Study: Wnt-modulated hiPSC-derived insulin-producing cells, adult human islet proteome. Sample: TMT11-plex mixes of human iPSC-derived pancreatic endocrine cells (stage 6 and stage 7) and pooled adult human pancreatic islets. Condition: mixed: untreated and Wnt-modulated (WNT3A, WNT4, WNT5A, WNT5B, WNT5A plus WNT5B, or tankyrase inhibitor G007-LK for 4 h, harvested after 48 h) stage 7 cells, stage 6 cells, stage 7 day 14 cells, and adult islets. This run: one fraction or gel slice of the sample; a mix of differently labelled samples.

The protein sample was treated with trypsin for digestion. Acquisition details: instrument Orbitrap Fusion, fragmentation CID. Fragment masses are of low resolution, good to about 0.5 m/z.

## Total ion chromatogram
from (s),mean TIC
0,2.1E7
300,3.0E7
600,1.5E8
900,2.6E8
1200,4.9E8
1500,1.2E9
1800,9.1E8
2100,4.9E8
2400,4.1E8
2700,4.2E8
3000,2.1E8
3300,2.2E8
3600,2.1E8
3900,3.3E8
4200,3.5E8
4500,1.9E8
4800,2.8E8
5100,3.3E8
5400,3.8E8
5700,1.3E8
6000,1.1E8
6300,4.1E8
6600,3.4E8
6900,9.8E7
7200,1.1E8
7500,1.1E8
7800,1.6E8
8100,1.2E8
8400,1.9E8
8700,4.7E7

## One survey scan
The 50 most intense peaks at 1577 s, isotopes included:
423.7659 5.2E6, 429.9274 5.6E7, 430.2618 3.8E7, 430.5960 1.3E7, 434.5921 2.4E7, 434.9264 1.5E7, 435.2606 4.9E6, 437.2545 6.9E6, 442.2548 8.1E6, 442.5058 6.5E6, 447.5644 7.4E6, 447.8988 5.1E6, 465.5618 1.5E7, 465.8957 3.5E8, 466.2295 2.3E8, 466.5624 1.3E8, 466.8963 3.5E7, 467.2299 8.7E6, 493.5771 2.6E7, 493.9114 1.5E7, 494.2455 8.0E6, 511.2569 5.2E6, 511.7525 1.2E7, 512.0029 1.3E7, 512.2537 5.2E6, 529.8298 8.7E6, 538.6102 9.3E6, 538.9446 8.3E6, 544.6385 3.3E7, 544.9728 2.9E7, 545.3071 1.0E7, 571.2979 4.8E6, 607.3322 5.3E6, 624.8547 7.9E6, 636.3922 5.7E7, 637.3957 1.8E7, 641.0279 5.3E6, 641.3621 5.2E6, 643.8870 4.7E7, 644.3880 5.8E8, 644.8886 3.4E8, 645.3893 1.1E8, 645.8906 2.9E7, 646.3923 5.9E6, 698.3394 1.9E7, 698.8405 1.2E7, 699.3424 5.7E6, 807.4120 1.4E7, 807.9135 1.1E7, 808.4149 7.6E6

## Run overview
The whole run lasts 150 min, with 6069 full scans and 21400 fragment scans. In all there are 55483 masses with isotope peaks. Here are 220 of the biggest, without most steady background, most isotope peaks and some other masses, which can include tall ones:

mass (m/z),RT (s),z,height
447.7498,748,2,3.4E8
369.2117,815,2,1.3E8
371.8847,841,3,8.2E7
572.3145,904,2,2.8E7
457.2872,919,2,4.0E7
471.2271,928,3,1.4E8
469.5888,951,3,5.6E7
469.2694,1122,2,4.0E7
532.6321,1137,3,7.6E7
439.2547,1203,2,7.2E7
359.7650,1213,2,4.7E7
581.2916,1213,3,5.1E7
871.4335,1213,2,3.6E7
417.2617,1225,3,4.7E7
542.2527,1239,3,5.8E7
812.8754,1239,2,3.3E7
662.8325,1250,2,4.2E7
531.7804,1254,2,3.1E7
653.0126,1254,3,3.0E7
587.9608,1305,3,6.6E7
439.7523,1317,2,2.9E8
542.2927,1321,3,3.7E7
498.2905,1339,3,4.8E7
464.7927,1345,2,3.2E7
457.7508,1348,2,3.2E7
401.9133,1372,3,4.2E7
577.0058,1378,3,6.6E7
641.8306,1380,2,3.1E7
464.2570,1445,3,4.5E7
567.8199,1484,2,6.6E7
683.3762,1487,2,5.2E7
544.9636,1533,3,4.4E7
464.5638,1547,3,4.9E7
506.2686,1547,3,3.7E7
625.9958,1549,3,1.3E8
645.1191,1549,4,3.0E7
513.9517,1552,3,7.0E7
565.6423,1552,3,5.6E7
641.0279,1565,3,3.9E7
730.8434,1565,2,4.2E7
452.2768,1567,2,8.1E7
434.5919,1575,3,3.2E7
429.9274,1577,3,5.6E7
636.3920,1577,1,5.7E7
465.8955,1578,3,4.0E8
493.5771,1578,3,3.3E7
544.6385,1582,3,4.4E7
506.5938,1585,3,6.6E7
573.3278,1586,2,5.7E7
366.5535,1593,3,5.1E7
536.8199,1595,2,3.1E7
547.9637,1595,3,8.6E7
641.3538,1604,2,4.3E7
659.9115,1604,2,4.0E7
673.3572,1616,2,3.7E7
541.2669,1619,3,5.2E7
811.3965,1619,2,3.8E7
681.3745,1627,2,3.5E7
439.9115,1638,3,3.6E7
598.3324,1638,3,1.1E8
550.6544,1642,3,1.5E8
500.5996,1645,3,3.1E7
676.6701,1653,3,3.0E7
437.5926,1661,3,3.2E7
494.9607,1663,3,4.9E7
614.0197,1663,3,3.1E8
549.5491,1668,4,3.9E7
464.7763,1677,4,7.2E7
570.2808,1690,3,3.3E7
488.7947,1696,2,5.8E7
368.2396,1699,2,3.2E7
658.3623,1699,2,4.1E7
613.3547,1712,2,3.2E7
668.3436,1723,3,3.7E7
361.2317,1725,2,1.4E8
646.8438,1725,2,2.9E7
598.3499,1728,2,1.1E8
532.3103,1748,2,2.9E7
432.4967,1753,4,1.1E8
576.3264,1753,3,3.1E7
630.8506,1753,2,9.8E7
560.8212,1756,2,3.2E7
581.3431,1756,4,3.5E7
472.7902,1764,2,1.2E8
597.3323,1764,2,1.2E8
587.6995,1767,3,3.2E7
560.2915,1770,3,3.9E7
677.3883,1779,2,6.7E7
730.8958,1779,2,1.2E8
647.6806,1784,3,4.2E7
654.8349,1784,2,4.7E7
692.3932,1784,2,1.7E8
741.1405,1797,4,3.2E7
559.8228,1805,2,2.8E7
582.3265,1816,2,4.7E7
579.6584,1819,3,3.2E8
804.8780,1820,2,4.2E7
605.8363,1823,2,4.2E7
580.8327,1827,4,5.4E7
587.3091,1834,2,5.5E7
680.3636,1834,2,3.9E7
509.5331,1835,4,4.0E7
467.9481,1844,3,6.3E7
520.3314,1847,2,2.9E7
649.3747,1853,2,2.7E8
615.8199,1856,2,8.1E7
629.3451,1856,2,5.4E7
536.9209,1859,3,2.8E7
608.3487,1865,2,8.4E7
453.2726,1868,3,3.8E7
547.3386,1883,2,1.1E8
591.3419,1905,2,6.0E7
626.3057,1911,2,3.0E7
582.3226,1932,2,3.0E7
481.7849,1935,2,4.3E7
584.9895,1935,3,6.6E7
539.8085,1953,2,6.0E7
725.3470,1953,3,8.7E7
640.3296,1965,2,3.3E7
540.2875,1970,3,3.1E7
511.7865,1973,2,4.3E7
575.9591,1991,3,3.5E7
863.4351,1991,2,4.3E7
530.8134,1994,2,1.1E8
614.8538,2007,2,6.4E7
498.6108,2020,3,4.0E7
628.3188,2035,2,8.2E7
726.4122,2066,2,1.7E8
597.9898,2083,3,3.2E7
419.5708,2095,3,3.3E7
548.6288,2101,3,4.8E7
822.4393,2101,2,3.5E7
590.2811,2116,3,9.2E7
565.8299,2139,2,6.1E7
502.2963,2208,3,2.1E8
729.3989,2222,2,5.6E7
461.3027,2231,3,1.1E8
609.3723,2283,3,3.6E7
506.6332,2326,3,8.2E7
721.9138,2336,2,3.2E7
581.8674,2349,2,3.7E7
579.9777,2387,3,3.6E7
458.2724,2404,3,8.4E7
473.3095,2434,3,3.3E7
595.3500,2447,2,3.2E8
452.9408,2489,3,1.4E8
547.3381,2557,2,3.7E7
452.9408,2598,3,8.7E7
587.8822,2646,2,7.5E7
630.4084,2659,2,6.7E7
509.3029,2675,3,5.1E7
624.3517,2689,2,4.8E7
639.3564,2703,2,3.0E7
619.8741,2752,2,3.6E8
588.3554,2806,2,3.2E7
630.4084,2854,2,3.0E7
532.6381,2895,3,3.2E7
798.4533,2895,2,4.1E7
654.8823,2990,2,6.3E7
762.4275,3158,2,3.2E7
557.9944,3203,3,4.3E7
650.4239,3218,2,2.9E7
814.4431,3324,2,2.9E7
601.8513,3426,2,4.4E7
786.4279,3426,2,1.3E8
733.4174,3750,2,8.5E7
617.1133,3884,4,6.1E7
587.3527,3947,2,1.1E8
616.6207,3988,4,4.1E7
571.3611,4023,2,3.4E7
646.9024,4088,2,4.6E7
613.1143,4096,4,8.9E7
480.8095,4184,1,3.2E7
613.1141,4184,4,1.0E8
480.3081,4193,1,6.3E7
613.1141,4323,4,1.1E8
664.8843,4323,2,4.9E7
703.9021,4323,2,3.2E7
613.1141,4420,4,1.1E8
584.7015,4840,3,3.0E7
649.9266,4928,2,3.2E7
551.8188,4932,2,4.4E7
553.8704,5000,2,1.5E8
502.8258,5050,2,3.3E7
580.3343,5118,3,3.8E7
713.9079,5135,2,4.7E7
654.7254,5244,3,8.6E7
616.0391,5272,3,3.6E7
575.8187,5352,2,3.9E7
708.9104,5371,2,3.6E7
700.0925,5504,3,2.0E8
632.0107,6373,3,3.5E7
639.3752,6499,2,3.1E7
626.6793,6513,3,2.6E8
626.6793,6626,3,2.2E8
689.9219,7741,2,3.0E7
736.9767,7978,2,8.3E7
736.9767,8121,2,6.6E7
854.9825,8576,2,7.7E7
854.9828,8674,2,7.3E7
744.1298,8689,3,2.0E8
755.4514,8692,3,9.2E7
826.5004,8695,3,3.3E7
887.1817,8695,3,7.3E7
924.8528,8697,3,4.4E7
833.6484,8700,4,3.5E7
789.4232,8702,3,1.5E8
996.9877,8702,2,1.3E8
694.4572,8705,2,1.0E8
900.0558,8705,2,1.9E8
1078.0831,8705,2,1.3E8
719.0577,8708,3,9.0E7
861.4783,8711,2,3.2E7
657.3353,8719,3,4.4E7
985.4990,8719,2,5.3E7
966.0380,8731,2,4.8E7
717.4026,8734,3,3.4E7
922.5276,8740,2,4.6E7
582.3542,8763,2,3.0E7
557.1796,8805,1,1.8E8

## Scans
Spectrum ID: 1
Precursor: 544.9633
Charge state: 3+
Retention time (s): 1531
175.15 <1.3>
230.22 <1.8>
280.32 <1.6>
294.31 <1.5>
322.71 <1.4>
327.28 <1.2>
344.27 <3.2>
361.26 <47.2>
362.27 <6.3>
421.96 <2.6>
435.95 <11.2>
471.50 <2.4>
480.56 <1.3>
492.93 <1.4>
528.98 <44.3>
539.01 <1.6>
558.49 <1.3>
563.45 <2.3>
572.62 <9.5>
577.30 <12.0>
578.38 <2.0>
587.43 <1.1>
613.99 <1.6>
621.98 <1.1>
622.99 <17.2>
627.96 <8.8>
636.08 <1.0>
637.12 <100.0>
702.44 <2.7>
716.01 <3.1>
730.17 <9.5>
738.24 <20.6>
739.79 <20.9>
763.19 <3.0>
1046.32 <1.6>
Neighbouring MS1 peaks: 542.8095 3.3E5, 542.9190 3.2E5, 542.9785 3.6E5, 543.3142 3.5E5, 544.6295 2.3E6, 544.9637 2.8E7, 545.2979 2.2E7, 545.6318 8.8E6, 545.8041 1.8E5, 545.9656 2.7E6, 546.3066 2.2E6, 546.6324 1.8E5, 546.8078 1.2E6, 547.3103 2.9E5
Matched peaks:
mz,ion
361.26,y2 +WR
577.30,y4 +SE
763.19,y6 +AD
435.95,b4^2
471.50,b5^2 +A
528.98,b6^2 +D
572.62,b7^2 +S
637.12,b8^2 +E
730.17,b9^2 +W
344.27,y2-NH3
563.45,b7-H2O^2
627.96,b8-H2O^2
362.27,y2 iso1
578.38,y4 iso1
Possible peptides:
#1 [+229.1629]-K[+229.1629]GPEADSEWR, probability 99%

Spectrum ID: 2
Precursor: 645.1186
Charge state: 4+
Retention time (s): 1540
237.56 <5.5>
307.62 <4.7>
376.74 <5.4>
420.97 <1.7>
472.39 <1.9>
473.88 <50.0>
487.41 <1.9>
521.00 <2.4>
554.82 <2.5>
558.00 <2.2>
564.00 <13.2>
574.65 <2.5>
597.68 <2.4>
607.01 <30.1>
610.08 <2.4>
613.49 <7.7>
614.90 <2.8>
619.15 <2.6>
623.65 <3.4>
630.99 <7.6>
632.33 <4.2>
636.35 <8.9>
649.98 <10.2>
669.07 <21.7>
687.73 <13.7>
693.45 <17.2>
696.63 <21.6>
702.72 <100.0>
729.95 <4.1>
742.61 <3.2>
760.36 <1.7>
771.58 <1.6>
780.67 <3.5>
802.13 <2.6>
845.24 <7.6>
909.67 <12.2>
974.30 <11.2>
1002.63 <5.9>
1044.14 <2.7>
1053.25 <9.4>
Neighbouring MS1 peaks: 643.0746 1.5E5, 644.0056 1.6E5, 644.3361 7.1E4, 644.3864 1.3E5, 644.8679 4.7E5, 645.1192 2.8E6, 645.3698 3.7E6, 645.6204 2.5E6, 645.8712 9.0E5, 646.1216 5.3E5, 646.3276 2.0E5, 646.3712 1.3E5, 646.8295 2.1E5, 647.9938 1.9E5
Matched peaks:
mz,ion
237.56,y2^2 +PK[+229.1629]
574.65,y3 +T
702.72,b2 +[+229.1629]-DK[+229.1629]
780.67,b9^2
845.24,b10^2 +E
564.00,b10^3
909.67,b11^2 +E
607.01,b11^3
974.30,b12^2 +E
1002.63,b13^2 +G
669.07,b13^3
1053.25,b14^2 +T
613.49,y4-H2O
742.61,y5-H2O
649.98,b12^3 or b6-H2O^2
Possible peptides:
#1 [+229.1629]-DK[+229.1629]K[+229.1629]AEGAATEEEGTPK[+229.1629], probability 99%

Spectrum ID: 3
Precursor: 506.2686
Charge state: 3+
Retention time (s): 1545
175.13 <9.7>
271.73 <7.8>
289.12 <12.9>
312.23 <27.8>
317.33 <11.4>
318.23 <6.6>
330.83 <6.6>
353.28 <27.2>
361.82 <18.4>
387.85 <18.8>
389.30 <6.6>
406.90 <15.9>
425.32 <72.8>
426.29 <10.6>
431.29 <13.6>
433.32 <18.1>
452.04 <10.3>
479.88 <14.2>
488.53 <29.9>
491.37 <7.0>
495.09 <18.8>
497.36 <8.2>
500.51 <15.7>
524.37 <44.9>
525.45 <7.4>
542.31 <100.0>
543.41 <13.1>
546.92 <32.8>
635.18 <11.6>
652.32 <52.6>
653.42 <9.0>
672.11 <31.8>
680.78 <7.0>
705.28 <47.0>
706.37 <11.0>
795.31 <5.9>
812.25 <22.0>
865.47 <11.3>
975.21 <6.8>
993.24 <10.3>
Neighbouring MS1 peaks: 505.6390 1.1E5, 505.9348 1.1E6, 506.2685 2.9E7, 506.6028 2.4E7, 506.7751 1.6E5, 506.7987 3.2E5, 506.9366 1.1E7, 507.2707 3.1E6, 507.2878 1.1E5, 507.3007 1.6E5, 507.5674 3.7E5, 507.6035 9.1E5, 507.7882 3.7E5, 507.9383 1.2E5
Matched peaks:
mz,ion
175.13,y1 +R
312.23,y2 +H
425.32,y3 +I
524.37,y4 +V
652.32,y5 +Q
406.90,y6^2 +C[+57.0215]
317.33,b1 +[+229.1629]-S
542.31,b3 +PQ
705.28,b4 +Y
353.28,b4^2
865.47,b5 +C[+57.0215]
433.32,b5^2
497.36,b6^2 +Q
546.92,b7^2 +V
672.11,b9^2 +IH
488.53,y7^2 or b6-H2O^2
500.51,prec-H2O^3
426.29,y3 iso1
525.45,y4 iso1
543.41,b3 iso1
653.42,y5 iso1
706.37,b4 iso1
Possible peptides:
#1 [+229.1629]-SPQYC[+57.0215]QVIHR, probability 99%

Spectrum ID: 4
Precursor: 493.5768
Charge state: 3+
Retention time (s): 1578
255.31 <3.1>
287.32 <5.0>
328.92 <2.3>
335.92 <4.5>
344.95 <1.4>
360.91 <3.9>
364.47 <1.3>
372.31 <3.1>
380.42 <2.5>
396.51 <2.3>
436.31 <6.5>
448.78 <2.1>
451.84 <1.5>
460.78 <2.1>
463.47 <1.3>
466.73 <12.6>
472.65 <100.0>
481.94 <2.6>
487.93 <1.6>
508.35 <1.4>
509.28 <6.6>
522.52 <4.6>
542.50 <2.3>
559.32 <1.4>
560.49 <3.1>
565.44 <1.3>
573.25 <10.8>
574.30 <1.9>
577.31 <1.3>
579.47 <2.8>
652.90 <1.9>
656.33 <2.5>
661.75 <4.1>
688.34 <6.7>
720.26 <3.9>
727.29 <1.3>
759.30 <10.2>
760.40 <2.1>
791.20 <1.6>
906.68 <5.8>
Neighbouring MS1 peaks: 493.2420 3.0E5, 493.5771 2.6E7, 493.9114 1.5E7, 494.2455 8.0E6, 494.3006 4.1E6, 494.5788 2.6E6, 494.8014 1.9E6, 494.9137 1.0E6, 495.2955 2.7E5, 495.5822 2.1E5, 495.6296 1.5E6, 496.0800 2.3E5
Matched peaks:
mz,ion
436.31,y3 +NM[+15.9949]R
573.25,y4 +H
287.32,y4^2
720.26,y5 +F
360.91,y5^2
396.51,y6^2 +A
560.49,b3 +[+229.1629]-WGS
688.34,b4 +Q
759.30,b5 +A
380.42,b5^2
522.52,b7^2 +FH
579.47,b8^2 +N
574.30,y4 iso1
760.40,b5 iso1
Possible peptides:
#1 [+229.1629]-WGSQAFHNM[+15.9949]R, probability 99%

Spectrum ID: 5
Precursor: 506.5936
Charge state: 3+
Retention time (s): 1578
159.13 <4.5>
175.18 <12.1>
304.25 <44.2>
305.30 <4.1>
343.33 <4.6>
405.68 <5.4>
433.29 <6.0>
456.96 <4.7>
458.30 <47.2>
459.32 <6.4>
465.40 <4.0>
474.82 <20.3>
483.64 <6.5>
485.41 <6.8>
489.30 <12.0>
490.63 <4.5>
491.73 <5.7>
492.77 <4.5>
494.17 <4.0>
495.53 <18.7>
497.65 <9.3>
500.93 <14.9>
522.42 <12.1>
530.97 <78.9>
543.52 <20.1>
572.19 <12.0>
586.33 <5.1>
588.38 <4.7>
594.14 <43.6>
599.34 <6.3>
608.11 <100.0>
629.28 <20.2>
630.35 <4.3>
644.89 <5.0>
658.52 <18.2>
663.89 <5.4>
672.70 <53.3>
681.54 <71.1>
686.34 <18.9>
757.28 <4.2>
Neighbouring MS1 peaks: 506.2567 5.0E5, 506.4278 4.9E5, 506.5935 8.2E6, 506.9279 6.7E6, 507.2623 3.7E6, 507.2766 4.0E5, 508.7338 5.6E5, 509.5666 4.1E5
Matched peaks:
mz,ion
175.18,y1 +R
304.25,y2 +E
433.29,y3 +E
530.97,y8^2
588.38,y9^2 +D
343.33,b1 +[+229.1629]-L
458.30,b2 +D
686.34,b4 +NN
543.52,b7^2 +WGR
608.11,b8^2 +E
672.70,b9^2 +E
629.28,y5-NH3
572.19,b3 or y4-NH3
500.93,prec-H2O^3
159.13,immonium W
459.32,b2 iso1
630.35,y5-NH3 iso1
Possible peptides:
#1 [+229.1629]-LDNNWGREER, probability 99%

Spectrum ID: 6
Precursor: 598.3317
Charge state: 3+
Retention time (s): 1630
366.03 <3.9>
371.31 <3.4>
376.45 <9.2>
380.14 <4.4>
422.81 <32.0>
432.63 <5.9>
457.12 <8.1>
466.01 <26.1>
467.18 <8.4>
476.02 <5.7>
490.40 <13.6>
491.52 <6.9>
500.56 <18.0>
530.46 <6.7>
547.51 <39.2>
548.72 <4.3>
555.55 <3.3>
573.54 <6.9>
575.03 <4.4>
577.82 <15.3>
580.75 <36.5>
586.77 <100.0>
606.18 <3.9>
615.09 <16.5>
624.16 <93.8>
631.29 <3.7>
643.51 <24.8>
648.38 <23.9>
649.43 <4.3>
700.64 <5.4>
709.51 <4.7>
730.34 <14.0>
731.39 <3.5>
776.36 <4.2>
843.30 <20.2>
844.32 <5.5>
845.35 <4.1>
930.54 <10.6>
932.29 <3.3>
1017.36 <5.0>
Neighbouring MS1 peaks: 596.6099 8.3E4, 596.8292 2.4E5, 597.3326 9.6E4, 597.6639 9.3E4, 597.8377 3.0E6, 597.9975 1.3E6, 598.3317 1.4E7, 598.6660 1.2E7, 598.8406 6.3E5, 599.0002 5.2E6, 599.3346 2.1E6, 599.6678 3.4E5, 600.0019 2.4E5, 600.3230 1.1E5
Matched peaks:
mz,ion
376.45,y1 +K[+229.1629]
490.40,y2 +N
547.51,y3 +G
648.38,y4 +T
776.36,y5 +Q
476.02,y7^2 +SS
730.34,b5
843.30,b6 +I
930.54,b7 +S
466.01,b7^2
573.54,b9^2 +SQ
624.16,b10^2 +T
709.51,b12^2 +GN
631.29,y4-NH3
457.12,b7-H2O^2
500.56,b8-H2O^2
615.09,b10-H2O^2
643.51,b11-H2O^2
649.43,y4 iso1
731.39,b5 iso1
844.32,b6 iso1
Possible peptides:
#1 [+229.1629]-ATAEQISSQTGNK[+229.1629], probability 99%

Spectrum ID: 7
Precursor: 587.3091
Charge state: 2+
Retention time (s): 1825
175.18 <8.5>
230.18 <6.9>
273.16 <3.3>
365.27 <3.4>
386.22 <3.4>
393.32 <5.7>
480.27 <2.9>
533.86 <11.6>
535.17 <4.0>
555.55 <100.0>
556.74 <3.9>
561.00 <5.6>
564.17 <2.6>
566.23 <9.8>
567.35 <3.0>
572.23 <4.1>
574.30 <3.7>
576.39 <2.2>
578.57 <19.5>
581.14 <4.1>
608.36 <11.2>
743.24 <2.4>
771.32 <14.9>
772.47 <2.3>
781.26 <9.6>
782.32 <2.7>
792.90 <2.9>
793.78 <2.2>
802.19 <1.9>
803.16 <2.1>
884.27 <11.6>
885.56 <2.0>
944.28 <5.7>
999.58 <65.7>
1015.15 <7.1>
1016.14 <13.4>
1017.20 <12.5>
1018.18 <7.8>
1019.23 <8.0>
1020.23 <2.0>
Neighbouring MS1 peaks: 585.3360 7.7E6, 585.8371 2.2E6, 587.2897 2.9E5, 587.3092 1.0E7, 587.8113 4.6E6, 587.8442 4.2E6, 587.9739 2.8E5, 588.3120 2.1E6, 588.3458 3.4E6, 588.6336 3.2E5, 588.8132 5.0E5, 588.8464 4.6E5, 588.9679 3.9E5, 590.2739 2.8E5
Matched peaks:
mz,ion
175.18,y1 +R
566.23,y4 +YLD
781.26,y6 +SQ
393.32,b1 +[+229.1629]-Y
480.27,b2 +S
608.36,b3 +Q
771.32,b4 +Y
884.27,b5 +L
999.58,b6 +D
273.16,y2-NH3
386.22,y3-NH3
365.27,a1
578.57,prec-H2O^2
567.35,y4 iso1
772.47,b4 iso1
782.32,y6 iso1
Possible peptides:
#1 [+229.1629]-YSQYLDR, probability 99%

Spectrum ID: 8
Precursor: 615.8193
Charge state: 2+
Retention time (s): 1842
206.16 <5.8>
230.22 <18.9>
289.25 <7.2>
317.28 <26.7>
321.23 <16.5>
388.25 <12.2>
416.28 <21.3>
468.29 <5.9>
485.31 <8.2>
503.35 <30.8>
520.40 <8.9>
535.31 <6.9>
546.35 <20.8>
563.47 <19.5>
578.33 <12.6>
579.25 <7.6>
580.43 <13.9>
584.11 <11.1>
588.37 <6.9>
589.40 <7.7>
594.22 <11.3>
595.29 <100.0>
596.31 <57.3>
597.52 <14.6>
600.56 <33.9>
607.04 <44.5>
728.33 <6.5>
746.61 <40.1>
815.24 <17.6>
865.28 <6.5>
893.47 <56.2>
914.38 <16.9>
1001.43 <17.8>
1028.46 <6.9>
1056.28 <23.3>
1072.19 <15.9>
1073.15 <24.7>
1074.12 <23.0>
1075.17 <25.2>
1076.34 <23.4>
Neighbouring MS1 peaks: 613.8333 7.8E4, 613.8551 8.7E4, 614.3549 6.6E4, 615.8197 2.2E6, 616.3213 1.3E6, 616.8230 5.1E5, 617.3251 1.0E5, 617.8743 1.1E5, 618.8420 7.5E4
Matched peaks:
mz,ion
815.24,y6
914.38,y7 +V
317.28,b1 +[+229.1629]-S
416.28,b2 +V
503.35,b3 +S
746.61,b5 +DQ
893.47,b6 +F
321.23,y2-NH3
468.29,y3-NH3
289.25,a1
388.25,a2
1028.46,a7
485.31,y3 or b3-H2O
607.04,prec-H2O^2
Possible peptides:
#1 [+229.1629]-SVSDQFYR, probability 99%

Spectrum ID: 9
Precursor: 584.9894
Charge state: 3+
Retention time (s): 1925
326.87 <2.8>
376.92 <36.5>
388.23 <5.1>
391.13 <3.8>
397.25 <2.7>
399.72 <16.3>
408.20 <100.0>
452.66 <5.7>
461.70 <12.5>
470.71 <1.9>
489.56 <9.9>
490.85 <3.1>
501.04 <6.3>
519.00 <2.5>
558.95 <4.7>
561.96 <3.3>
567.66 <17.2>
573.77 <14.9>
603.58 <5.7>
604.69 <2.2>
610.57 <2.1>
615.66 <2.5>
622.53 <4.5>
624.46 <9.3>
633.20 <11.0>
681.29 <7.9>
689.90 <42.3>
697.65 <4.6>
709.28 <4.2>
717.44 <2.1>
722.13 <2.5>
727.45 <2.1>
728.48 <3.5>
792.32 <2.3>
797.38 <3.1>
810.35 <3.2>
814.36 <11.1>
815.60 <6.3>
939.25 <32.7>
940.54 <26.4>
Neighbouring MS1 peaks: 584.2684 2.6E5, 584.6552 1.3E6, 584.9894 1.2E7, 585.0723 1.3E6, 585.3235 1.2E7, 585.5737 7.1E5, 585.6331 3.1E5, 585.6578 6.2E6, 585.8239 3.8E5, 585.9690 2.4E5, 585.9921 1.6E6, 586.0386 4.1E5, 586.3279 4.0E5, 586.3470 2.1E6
Matched peaks:
mz,ion
489.56,y2 +LK[+229.1629]
603.58,y3 +N
717.44,y4 +N
814.36,y5 +P
408.20,y5^2
622.53,b3 +[+229.1629]-QTY
709.28,b4 +S
810.35,b5 +T
939.25,b6 +E
519.00,b7^2 +P
633.20,b9^2 +NN
461.70,b6-H2O^2 or b6-NH3^2
604.69,y3 iso1
Possible peptides:
#1 [+229.1629]-QTYSTEPNNLK[+229.1629], probability 99%

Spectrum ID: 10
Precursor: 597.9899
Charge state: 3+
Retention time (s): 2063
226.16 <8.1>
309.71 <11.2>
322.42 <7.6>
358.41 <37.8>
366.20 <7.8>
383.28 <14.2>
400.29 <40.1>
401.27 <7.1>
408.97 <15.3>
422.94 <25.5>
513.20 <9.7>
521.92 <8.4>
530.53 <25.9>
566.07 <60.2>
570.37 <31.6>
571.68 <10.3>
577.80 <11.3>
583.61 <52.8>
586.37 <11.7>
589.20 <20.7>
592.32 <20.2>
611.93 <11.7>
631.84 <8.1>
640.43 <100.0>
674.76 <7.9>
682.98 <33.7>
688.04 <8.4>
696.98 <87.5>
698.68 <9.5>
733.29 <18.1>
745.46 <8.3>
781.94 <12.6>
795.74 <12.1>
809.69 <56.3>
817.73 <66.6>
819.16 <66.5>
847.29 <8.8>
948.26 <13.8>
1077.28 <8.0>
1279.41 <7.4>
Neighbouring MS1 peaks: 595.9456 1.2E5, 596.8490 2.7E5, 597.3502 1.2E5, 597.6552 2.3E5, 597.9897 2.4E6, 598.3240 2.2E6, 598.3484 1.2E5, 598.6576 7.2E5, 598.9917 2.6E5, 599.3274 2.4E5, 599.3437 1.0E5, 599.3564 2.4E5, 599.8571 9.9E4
Matched peaks:
mz,ion
400.29,y3 +PQR
513.20,y4 +I
570.37,y5 +G
733.29,y6 +Y
847.29,y7 +N
948.26,y8 +T
1077.28,y9 +E
674.76,y11^2 +RD
358.41,b4^2
422.94,b5^2 +E
611.93,b8^2 +TNY
1279.41,b9 +G
640.43,b9^2
696.98,b10^2 +I
745.46,b11^2 +P
809.69,b12^2 +Q
383.28,y3-NH3
688.04,b10-H2O^2
530.53,b7^2 or y9-H2O^2
592.32,prec-H2O^3
401.27,y3 iso1
Possible peptides:
#1 [+229.1629]-LTRDETNYGIPQR, probability 99%

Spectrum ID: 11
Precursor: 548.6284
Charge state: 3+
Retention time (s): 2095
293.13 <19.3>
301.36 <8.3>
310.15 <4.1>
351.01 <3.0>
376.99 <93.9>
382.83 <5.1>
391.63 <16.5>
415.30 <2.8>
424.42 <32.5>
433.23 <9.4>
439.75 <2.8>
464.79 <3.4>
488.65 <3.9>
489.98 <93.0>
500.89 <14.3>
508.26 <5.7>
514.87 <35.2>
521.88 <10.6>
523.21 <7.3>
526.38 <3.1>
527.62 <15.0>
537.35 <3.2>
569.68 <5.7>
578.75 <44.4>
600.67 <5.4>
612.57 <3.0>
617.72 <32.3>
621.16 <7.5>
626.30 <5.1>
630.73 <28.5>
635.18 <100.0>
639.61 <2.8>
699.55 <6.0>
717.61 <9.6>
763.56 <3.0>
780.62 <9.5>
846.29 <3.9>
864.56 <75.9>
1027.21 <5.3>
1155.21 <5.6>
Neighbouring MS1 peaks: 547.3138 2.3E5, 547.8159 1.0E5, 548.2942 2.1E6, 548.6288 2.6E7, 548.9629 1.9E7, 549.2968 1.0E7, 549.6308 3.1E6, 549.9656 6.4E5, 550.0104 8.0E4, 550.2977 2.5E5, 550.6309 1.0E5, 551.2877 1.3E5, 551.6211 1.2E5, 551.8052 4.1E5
Matched peaks:
mz,ion
617.72,y3 +QIK[+229.1629]
780.62,y4 +Y
508.26,y6^2 +SM[+15.9949]
301.36,b1 +[+229.1629]-A
630.73,b4 +EAE
717.61,b5 +S
864.56,b6 +M[+15.9949]
578.75,b8^2 +YQ
635.18,b9^2 +I
600.67,y3-NH3
763.56,y4-NH3
612.57,b4-H2O
699.55,b5-H2O
Possible peptides:
#1 [+229.1629]-AEAESM[+15.9949]YQIK[+229.1629], probability 99%

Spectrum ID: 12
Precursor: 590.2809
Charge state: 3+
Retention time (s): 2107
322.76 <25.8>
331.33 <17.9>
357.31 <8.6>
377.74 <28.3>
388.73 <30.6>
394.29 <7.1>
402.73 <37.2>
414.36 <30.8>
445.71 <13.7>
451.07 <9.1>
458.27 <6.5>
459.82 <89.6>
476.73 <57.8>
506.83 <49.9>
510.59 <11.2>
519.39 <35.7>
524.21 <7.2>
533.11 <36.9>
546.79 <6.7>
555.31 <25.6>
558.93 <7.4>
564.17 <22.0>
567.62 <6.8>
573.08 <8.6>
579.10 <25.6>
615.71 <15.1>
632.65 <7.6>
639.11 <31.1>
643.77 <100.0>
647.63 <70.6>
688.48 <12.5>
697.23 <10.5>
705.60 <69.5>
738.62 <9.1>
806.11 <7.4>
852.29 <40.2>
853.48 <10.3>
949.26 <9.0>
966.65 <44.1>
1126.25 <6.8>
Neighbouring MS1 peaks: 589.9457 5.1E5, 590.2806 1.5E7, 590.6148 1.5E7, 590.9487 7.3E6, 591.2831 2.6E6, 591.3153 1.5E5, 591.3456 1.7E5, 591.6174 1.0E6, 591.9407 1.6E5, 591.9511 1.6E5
Matched peaks:
mz,ion
476.73,y4
705.60,y6 +ND
966.65,y8 +NF
564.17,y9^2 +C[+57.0215]
632.65,y10^2 +H
643.77,b3 +[+229.1629]-FEH
533.11,b6^2 +C[+57.0215]NF
647.63,b8^2 +ND
524.21,b6-H2O^2
738.62,b10-H2O^2
615.71,a3
697.23,y11^2 or b9^2
Possible peptides:
#1 [+229.1629]-FEHC[+57.0215]NFNDVTTR, probability 99%

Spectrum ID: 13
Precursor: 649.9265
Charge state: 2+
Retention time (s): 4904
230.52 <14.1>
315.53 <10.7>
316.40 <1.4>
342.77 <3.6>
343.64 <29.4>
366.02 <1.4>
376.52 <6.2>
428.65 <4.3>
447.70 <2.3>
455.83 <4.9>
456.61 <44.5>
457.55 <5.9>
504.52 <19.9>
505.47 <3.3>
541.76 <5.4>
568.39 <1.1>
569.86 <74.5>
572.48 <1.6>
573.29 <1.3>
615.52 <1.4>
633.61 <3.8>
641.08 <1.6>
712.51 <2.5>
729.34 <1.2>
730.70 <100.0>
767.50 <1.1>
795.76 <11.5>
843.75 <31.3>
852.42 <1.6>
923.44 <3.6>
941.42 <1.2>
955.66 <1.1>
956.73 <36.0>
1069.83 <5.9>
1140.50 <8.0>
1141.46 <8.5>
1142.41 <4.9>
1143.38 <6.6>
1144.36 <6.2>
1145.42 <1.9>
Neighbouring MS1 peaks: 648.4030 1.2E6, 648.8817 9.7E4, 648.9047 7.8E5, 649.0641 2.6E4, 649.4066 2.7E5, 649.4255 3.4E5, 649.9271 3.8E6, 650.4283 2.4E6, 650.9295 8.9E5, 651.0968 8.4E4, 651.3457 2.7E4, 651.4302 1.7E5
Matched peaks:
mz,ion
376.52,y1 +K[+229.1629]
447.70,y2 +A
504.52,y3 +G
633.61,y4 +E
730.70,y5 +P
843.75,y6 +L
956.73,y7 +I
343.64,b1 +[+229.1629]-I
456.61,b2 +I
569.86,b3 +L
795.76,b5 +PE
712.51,y5-H2O
315.53,a1
428.65,a2
541.76,a3
457.55,b2 iso1
505.47,y3 iso1
Possible peptides:
#1 [+229.1629]-IILPEGAK[+229.1629], probability 99%

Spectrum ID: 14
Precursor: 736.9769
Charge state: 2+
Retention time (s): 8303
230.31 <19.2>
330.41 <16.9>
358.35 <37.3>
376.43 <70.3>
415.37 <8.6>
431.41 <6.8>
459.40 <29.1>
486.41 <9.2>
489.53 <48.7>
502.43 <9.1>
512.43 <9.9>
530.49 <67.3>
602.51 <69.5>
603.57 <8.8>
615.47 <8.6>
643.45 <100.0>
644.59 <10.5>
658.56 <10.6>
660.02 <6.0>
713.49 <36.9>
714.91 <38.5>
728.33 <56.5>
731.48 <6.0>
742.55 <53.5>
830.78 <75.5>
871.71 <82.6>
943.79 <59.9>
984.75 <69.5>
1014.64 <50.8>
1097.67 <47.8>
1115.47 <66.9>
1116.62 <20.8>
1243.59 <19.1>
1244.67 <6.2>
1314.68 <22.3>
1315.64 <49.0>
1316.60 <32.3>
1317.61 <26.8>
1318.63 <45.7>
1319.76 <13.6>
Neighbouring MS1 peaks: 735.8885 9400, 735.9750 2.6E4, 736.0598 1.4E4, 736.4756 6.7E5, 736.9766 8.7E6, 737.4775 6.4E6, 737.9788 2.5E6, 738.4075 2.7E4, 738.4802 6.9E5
Matched peaks:
mz,ion
376.43,y1 +K[+229.1629]
489.53,y2 +L
602.51,y3 +L
731.48,y4 +E
830.78,y5 +V
943.79,y6 +L
1014.64,y7 +A
358.35,b1 +[+229.1629]-Q
459.40,b2 +T
530.49,b3 +A
643.45,b4 +L
742.55,b5 +V
871.71,b6 +E
984.75,b7 +L
1097.67,b8 +L
512.43,b3-H2O
330.41,a1
431.41,a2
502.43,a3
615.47,a4
728.33,prec-H2O^2
603.57,y3 iso1
644.59,b4 iso1
Possible peptides:
#1 [+229.1629]-QTALVELLK[+229.1629], probability 99%

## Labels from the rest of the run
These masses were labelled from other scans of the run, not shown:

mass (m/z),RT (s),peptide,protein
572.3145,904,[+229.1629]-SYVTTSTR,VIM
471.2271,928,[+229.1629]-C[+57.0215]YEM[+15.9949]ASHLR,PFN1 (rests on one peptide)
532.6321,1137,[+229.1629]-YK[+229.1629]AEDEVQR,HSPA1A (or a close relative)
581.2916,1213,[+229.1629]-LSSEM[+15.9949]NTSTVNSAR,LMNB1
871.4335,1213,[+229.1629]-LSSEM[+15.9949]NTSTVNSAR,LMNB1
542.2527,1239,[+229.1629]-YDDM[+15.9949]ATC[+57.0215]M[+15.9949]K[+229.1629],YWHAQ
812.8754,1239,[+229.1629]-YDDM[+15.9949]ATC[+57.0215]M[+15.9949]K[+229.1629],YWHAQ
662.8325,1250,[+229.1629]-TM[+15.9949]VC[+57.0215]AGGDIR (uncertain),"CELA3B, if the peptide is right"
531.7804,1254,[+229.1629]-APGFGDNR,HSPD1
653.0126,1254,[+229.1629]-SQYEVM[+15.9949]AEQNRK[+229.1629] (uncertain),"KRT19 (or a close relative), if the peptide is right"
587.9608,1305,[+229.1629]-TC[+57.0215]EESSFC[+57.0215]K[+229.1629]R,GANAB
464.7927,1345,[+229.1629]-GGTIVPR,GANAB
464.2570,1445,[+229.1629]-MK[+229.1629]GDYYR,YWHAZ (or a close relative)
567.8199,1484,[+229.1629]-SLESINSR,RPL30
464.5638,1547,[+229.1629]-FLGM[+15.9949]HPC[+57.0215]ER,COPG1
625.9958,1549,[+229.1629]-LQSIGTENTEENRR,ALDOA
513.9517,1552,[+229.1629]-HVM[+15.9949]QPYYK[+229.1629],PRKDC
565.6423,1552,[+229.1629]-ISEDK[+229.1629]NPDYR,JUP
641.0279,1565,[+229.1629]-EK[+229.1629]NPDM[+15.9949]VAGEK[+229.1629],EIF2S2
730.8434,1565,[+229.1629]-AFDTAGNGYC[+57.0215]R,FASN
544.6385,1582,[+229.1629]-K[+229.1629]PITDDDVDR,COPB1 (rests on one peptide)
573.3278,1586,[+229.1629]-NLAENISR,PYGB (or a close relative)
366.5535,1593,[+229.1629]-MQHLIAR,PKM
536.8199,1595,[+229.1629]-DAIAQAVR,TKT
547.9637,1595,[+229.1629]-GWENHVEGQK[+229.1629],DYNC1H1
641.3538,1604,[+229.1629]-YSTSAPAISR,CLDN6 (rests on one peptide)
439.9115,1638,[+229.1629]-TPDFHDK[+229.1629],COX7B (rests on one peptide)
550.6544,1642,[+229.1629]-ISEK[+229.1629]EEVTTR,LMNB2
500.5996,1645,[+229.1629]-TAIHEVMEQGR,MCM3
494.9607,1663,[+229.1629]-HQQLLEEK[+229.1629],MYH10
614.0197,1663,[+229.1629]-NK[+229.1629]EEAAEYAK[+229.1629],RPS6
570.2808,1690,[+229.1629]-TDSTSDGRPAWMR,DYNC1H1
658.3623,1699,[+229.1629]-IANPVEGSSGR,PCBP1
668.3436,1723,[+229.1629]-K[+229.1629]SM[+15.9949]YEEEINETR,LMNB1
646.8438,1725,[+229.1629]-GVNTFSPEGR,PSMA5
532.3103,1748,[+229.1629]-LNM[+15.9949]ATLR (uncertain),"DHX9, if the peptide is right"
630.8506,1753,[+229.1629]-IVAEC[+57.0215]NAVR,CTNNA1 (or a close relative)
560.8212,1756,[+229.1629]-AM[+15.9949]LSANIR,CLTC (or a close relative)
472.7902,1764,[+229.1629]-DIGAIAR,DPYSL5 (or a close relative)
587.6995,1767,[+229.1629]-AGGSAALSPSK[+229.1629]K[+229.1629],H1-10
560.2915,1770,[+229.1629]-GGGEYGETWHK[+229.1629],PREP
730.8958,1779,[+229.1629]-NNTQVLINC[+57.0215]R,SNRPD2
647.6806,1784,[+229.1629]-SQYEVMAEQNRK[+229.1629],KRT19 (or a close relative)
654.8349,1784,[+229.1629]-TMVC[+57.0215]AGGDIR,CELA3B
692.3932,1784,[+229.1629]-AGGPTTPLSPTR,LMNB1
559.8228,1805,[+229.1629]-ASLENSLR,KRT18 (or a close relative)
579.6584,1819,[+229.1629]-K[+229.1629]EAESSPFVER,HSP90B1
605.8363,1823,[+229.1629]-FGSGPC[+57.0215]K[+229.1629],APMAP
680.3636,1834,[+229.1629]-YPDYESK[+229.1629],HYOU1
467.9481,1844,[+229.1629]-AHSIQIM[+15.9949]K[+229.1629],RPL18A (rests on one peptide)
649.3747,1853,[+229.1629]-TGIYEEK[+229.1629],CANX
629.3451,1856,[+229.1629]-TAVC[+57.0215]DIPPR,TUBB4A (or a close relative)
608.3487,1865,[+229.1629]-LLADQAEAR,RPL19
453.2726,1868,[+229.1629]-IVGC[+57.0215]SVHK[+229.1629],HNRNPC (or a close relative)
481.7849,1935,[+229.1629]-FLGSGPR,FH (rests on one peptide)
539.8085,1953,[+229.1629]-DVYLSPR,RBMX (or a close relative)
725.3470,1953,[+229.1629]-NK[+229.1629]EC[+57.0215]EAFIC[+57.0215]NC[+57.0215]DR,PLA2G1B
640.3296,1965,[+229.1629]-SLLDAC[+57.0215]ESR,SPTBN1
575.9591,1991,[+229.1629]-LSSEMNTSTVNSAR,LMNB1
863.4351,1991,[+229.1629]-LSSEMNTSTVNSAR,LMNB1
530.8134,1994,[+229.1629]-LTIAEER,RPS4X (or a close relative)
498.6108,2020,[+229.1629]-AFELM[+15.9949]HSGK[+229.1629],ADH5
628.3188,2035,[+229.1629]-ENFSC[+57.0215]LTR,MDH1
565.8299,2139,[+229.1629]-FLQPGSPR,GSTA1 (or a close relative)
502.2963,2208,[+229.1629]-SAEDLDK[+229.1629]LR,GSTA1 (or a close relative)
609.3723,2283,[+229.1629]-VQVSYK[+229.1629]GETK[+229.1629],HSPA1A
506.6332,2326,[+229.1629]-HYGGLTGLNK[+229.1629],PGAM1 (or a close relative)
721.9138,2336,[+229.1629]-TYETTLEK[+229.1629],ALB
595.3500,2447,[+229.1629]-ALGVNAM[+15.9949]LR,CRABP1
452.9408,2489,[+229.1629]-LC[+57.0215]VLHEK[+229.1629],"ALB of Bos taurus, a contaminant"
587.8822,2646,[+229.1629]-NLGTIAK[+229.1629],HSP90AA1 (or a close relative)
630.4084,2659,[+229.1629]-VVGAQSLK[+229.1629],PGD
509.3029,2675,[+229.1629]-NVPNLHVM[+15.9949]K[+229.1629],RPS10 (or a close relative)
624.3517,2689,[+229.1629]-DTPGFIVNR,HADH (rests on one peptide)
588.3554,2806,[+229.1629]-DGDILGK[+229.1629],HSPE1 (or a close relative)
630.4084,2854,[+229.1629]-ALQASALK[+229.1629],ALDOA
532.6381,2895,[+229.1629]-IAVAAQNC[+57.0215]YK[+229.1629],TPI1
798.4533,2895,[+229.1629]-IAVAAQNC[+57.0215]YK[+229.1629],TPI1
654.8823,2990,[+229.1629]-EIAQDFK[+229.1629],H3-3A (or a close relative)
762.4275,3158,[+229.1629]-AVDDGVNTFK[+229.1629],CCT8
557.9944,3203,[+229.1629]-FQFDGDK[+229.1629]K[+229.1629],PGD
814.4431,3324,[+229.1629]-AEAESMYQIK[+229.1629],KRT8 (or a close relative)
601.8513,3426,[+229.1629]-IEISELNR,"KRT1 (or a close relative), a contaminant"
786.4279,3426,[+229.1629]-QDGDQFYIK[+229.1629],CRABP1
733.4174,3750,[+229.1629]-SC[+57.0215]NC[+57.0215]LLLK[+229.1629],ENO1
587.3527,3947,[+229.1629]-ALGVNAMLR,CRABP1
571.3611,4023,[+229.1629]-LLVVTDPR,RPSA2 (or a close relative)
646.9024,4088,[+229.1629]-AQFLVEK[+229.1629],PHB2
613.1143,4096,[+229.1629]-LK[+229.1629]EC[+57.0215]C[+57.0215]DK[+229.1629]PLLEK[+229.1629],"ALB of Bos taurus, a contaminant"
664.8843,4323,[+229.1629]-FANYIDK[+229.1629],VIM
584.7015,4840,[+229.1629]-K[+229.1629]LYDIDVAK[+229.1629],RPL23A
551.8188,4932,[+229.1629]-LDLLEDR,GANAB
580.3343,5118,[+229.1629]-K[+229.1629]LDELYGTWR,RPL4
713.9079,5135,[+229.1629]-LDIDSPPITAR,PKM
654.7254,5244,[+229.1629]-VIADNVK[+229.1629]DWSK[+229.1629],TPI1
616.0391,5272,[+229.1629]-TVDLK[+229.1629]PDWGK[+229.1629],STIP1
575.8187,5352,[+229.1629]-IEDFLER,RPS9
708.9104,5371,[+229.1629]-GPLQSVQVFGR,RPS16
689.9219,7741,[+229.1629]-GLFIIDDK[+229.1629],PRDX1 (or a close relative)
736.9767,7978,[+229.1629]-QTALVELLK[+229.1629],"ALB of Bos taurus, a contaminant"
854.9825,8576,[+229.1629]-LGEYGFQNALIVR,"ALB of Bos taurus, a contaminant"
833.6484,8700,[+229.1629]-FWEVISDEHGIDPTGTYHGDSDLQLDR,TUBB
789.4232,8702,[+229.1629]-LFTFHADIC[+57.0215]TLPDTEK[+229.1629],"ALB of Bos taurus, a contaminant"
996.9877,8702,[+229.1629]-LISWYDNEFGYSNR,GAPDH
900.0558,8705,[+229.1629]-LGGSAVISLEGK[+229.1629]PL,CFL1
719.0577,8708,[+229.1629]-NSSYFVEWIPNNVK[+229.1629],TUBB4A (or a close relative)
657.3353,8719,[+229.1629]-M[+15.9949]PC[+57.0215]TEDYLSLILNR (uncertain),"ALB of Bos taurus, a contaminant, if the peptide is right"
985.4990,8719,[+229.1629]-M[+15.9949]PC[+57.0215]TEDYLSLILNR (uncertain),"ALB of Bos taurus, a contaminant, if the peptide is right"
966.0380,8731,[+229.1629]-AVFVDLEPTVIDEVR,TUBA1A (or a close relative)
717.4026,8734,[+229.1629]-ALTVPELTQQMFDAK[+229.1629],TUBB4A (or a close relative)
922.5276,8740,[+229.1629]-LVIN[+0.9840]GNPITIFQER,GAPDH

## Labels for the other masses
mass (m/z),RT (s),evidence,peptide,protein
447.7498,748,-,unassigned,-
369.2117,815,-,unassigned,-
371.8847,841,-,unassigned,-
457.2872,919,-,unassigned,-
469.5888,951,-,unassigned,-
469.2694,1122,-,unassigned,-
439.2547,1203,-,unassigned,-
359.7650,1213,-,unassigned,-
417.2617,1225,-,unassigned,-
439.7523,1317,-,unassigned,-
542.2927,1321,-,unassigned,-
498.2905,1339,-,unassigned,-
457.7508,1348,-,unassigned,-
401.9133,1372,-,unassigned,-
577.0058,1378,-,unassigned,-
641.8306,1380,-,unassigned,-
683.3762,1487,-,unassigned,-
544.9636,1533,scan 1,[+229.1629]-K[+229.1629]GPEADSEWR,EIF3A
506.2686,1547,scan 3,[+229.1629]-SPQYC[+57.0215]QVIHR,SELENBP1
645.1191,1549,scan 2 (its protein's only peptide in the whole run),[+229.1629]-DK[+229.1629]K[+229.1629]AEGAATEEEGTPK[+229.1629],BASP1 (rests on one peptide)
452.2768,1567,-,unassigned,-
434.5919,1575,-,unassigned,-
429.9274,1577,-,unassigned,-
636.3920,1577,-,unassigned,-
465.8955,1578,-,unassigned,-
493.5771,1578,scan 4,[+229.1629]-WGSQAFHNM[+15.9949]R,ACO1
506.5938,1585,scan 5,[+229.1629]-LDNNWGREER,LGALS3
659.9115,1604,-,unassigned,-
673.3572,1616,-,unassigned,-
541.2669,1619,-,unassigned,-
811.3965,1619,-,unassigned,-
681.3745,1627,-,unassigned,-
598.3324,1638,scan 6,[+229.1629]-ATAEQISSQTGNK[+229.1629],DECR1
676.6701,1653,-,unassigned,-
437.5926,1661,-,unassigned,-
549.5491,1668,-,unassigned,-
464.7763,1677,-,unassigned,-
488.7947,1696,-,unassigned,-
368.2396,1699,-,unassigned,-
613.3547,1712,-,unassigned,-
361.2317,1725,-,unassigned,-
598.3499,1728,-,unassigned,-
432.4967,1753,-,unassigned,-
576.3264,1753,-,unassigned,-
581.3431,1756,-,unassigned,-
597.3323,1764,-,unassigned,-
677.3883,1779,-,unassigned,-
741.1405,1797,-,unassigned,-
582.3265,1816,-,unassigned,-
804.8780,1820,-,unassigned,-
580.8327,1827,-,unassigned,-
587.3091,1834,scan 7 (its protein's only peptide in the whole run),[+229.1629]-YSQYLDR,SART3 (rests on one peptide)
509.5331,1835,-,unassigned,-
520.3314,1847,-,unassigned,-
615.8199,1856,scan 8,[+229.1629]-SVSDQFYR,EIF5
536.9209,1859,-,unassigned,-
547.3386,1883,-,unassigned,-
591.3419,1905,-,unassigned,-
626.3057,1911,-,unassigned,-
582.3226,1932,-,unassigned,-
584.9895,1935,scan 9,[+229.1629]-QTYSTEPNNLK[+229.1629],RPL28
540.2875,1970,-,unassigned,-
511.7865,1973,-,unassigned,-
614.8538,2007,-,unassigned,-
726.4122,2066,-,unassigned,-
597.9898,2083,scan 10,[+229.1629]-LTRDETNYGIPQR,RACK1
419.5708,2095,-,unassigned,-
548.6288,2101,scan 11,[+229.1629]-AEAESM[+15.9949]YQIK[+229.1629],KRT8 (or a close relative)
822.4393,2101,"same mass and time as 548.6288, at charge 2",[+229.1629]-AEAESM[+15.9949]YQIK[+229.1629],KRT8 (or a close relative)
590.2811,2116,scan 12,[+229.1629]-FEHC[+57.0215]NFNDVTTR,CD59
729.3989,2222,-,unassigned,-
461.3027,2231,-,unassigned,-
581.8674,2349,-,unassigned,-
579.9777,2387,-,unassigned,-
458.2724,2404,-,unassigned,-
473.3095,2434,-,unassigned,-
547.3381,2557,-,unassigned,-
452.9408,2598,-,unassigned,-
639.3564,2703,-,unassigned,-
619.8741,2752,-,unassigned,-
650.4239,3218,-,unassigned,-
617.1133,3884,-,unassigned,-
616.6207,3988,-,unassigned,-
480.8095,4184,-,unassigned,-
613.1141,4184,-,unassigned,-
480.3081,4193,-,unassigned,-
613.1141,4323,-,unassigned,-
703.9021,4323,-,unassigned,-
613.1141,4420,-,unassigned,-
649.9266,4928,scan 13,[+229.1629]-IILPEGAK[+229.1629],RPN1
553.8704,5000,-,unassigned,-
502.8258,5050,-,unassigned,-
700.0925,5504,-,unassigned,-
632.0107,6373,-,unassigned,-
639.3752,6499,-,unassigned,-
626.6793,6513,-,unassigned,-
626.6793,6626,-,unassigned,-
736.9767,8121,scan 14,[+229.1629]-QTALVELLK[+229.1629],"ALB of Bos taurus, a contaminant"
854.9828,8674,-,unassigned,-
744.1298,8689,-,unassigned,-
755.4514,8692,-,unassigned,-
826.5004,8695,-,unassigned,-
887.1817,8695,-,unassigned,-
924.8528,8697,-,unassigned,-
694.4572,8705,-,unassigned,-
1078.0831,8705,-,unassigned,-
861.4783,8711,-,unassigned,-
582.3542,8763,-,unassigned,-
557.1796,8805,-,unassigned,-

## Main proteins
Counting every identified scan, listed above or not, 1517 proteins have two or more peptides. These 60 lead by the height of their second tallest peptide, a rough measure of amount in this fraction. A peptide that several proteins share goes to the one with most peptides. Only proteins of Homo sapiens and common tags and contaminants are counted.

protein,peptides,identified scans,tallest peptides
"Albumin (ALB, P02769, Bos taurus), a common contaminant",26,88,2.1E8 1.5E8 1.4E8
"Cellular retinoic acid-binding protein 1 (CRABP1, P29762)",4,21,3.2E8 1.3E8 7.8E5
"Glyceraldehyde-3-phosphate dehydrogenase (GAPDH, P04406)",8,20,5.8E8 1.3E8 4.6E7
"Heat shock 70 kDa protein 1A (HSPA1A, P0DMV8)",9,9,7.9E7 7.6E7 3.6E7
"Glutathione S-transferase A1 (GSTA1, P08263) (or a close relative)",3,3,2.1E8 6.1E7 1.7E5
"Tubulin beta-4A chain (TUBB4A, P04350)",11,18,9.0E7 5.4E7 3.4E7
"Lamin-B1 (LMNB1, P20700)",5,10,1.7E8 5.1E7 3.7E7
"Pyruvate kinase PKM (PKM, P14618)",8,16,5.1E7 4.7E7 4.6E7
"Neutral alpha-glucosidase AB (GANAB, Q14697)",7,9,6.6E7 4.4E7 3.2E7
"6-phosphogluconate dehydrogenase, decarboxylating (PGD, P52209)",8,12,6.7E7 4.3E7 1.9E7
"RNA-binding motif protein, X chromosome (RBMX, P38159)",7,13,6.0E7 4.2E7 4.5E6
"Small ribosomal subunit protein uS4 (RPS9, P46781)",3,5,6.9E7 3.9E7 5.2E6
"Cytoplasmic dynein 1 heavy chain 1 (DYNC1H1, Q14204)",25,31,8.6E7 3.3E7 1.4E7
"14-3-3 protein epsilon (YWHAE, P62258)",7,20,1.7E8 3.2E7 3.0E6
"Albumin (ALB, P02768)",11,16,3.9E7 3.2E7 1.4E6
"Triosephosphate isomerase (TPI1, P60174)",3,3,8.6E7 3.2E7 7.9E5
"Fructose-bisphosphate aldolase A (ALDOA, P04075)",14,18,1.3E8 3.0E7 1.2E7
"Vimentin (VIM, P08670)",11,17,4.9E7 2.8E7 1.7E7
"Large ribosomal subunit protein uL4 (RPL4, P36578)",4,9,3.8E7 2.8E7 1.5E6
"Histone H3.3 (H3-3A, P84243) (or a close relative)",3,4,6.3E7 2.8E7 1.3E7
"Transketolase (TKT, P29401)",8,9,3.1E7 2.7E7 1.6E7
"10 kDa heat shock protein, mitochondrial (HSPE1, P61604)",2,4,3.2E7 2.7E7
"Keratin, type I cytoskeletal 18 (KRT18, P05783)",12,31,2.8E7 2.6E7 2.2E6
"Fatty acid synthase (FASN, P49327)",12,12,4.2E7 2.4E7 1.8E7
"ATP-dependent RNA helicase A (DHX9, Q08211)",6,8,2.9E7 2.4E7 4.4E6
"Calnexin (CANX, P27824)",5,7,2.7E8 2.2E7 2.0E6
"T-complex protein 1 subunit theta (CCT8, P50990)",6,9,3.2E7 2.1E7 1.3E7
"Prohibitin-2 (PHB2, Q99623)",5,7,4.6E7 2.1E7 3.5E6
"DNA-dependent protein kinase catalytic subunit (PRKDC, P78527)",24,30,7.0E7 2.0E7 8.3E6
"Endoplasmic reticulum chaperone BiP (HSPA5, P11021)",8,13,1.0E8 2.0E7 9.0E6
"Dolichyl-diphosphooligosaccharide--protein glycosyltransferase subunit 1 (RPN1, P04843)",5,8,3.2E7 2.0E7 9.1E6
"Stress-induced-phosphoprotein 1 (STIP1, P31948)",6,6,3.6E7 1.8E7 2.2E6
"Peroxiredoxin-1 (PRDX1, Q06830)",2,5,3.0E7 1.8E7
"Probable ATP-dependent RNA helicase DDX17 (DDX17, Q92841)",3,4,2.6E7 1.8E7 0
"Myosin-10 (MYH10, P35580)",15,26,4.9E7 1.7E7 1.1E7
"Myosin-9 (MYH9, P35579)",18,24,2.4E7 1.7E7 1.1E7
"Fascin (FSCN1, Q16658)",7,8,1.8E7 1.7E7 9.3E6
"Phosphoglycerate mutase 1 (PGAM1, P18669)",4,14,8.2E7 1.6E7 5.3E5
"Hypoxia up-regulated protein 1 (HYOU1, Q9Y4L1)",7,8,3.9E7 1.6E7 4.6E6
"Transgelin-2 (TAGLN2, P37802)",7,18,2.6E7 1.5E7 1.3E7
"Catenin delta-1 (CTNND1, O60716)",4,6,1.5E7 1.5E7 1.9E6
"Sarcoplasmic/endoplasmic reticulum calcium ATPase 2 (ATP2A2, P16615)",4,5,2.0E7 1.5E7 2.4E5
"Phospholipase A2 (PLA2G1B, P04054)",3,3,8.7E7 1.4E7 4.4E5
"Heat shock protein HSP 90-alpha (HSP90AA1, P07900)",15,31,7.5E7 1.3E7 1.0E7
"Pre-mRNA-processing-splicing factor 8 (PRPF8, Q6P2Q9)",11,15,2.4E7 1.3E7 9.8E6
"Heterogeneous nuclear ribonucleoprotein M (HNRNPM, P52272)",9,10,1.6E7 1.3E7 7.4E5
"Anterior gradient protein 2 homolog (AGR2, O95994)",3,3,2.7E7 1.3E7 2.6E5
"Poly [ADP-ribose] polymerase 1 (PARP1, P09874)",8,11,1.3E7 1.2E7 5.9E6
"ATP synthase F(1) complex subunit beta, mitochondrial (ATP5F1B, P06576)",7,30,4.3E7 1.1E7 3.6E6
"Spectrin beta chain, non-erythrocytic 1 (SPTBN1, Q01082)",13,17,3.3E7 1.1E7 8.7E6
"Nucleoprotein TPR (TPR, P12270)",9,12,1.1E7 1.1E7 3.7E6
"Desmoplakin (DSP, P15924)",9,11,2.4E7 1.1E7 1.1E7
"Aldo-keto reductase family 1 member C1 (AKR1C1, Q04828) (or a close relative)",4,5,1.5E7 1.1E7 5.7E6
"Bcl-2-associated transcription factor 1 (BCLAF1, Q9NYF8)",4,4,2.3E7 1.1E7 2.3E6
"Glucose-6-phosphate isomerase (GPI, P06744)",2,3,2.5E7 1.1E7
"Filamin-A (FLNA, P21333)",22,28,1.6E7 1.0E7 7.9E6
"Peptidyl-prolyl cis-trans isomerase B (PPIB, P23284)",5,5,5.1E7 9.9E6 6.7E5
"Importin subunit beta-1 (KPNB1, Q14974)",4,5,1.0E7 9.8E6 1.5E5
"Leucine-rich PPR motif-containing protein, mitochondrial (LRPPRC, P42704)",5,5,1.3E7 9.7E6 3.0E6
"Actin, cytoplasmic 2 (ACTG1, P63261) (or a close relative)",13,24,1.6E7 9.2E6 6.5E6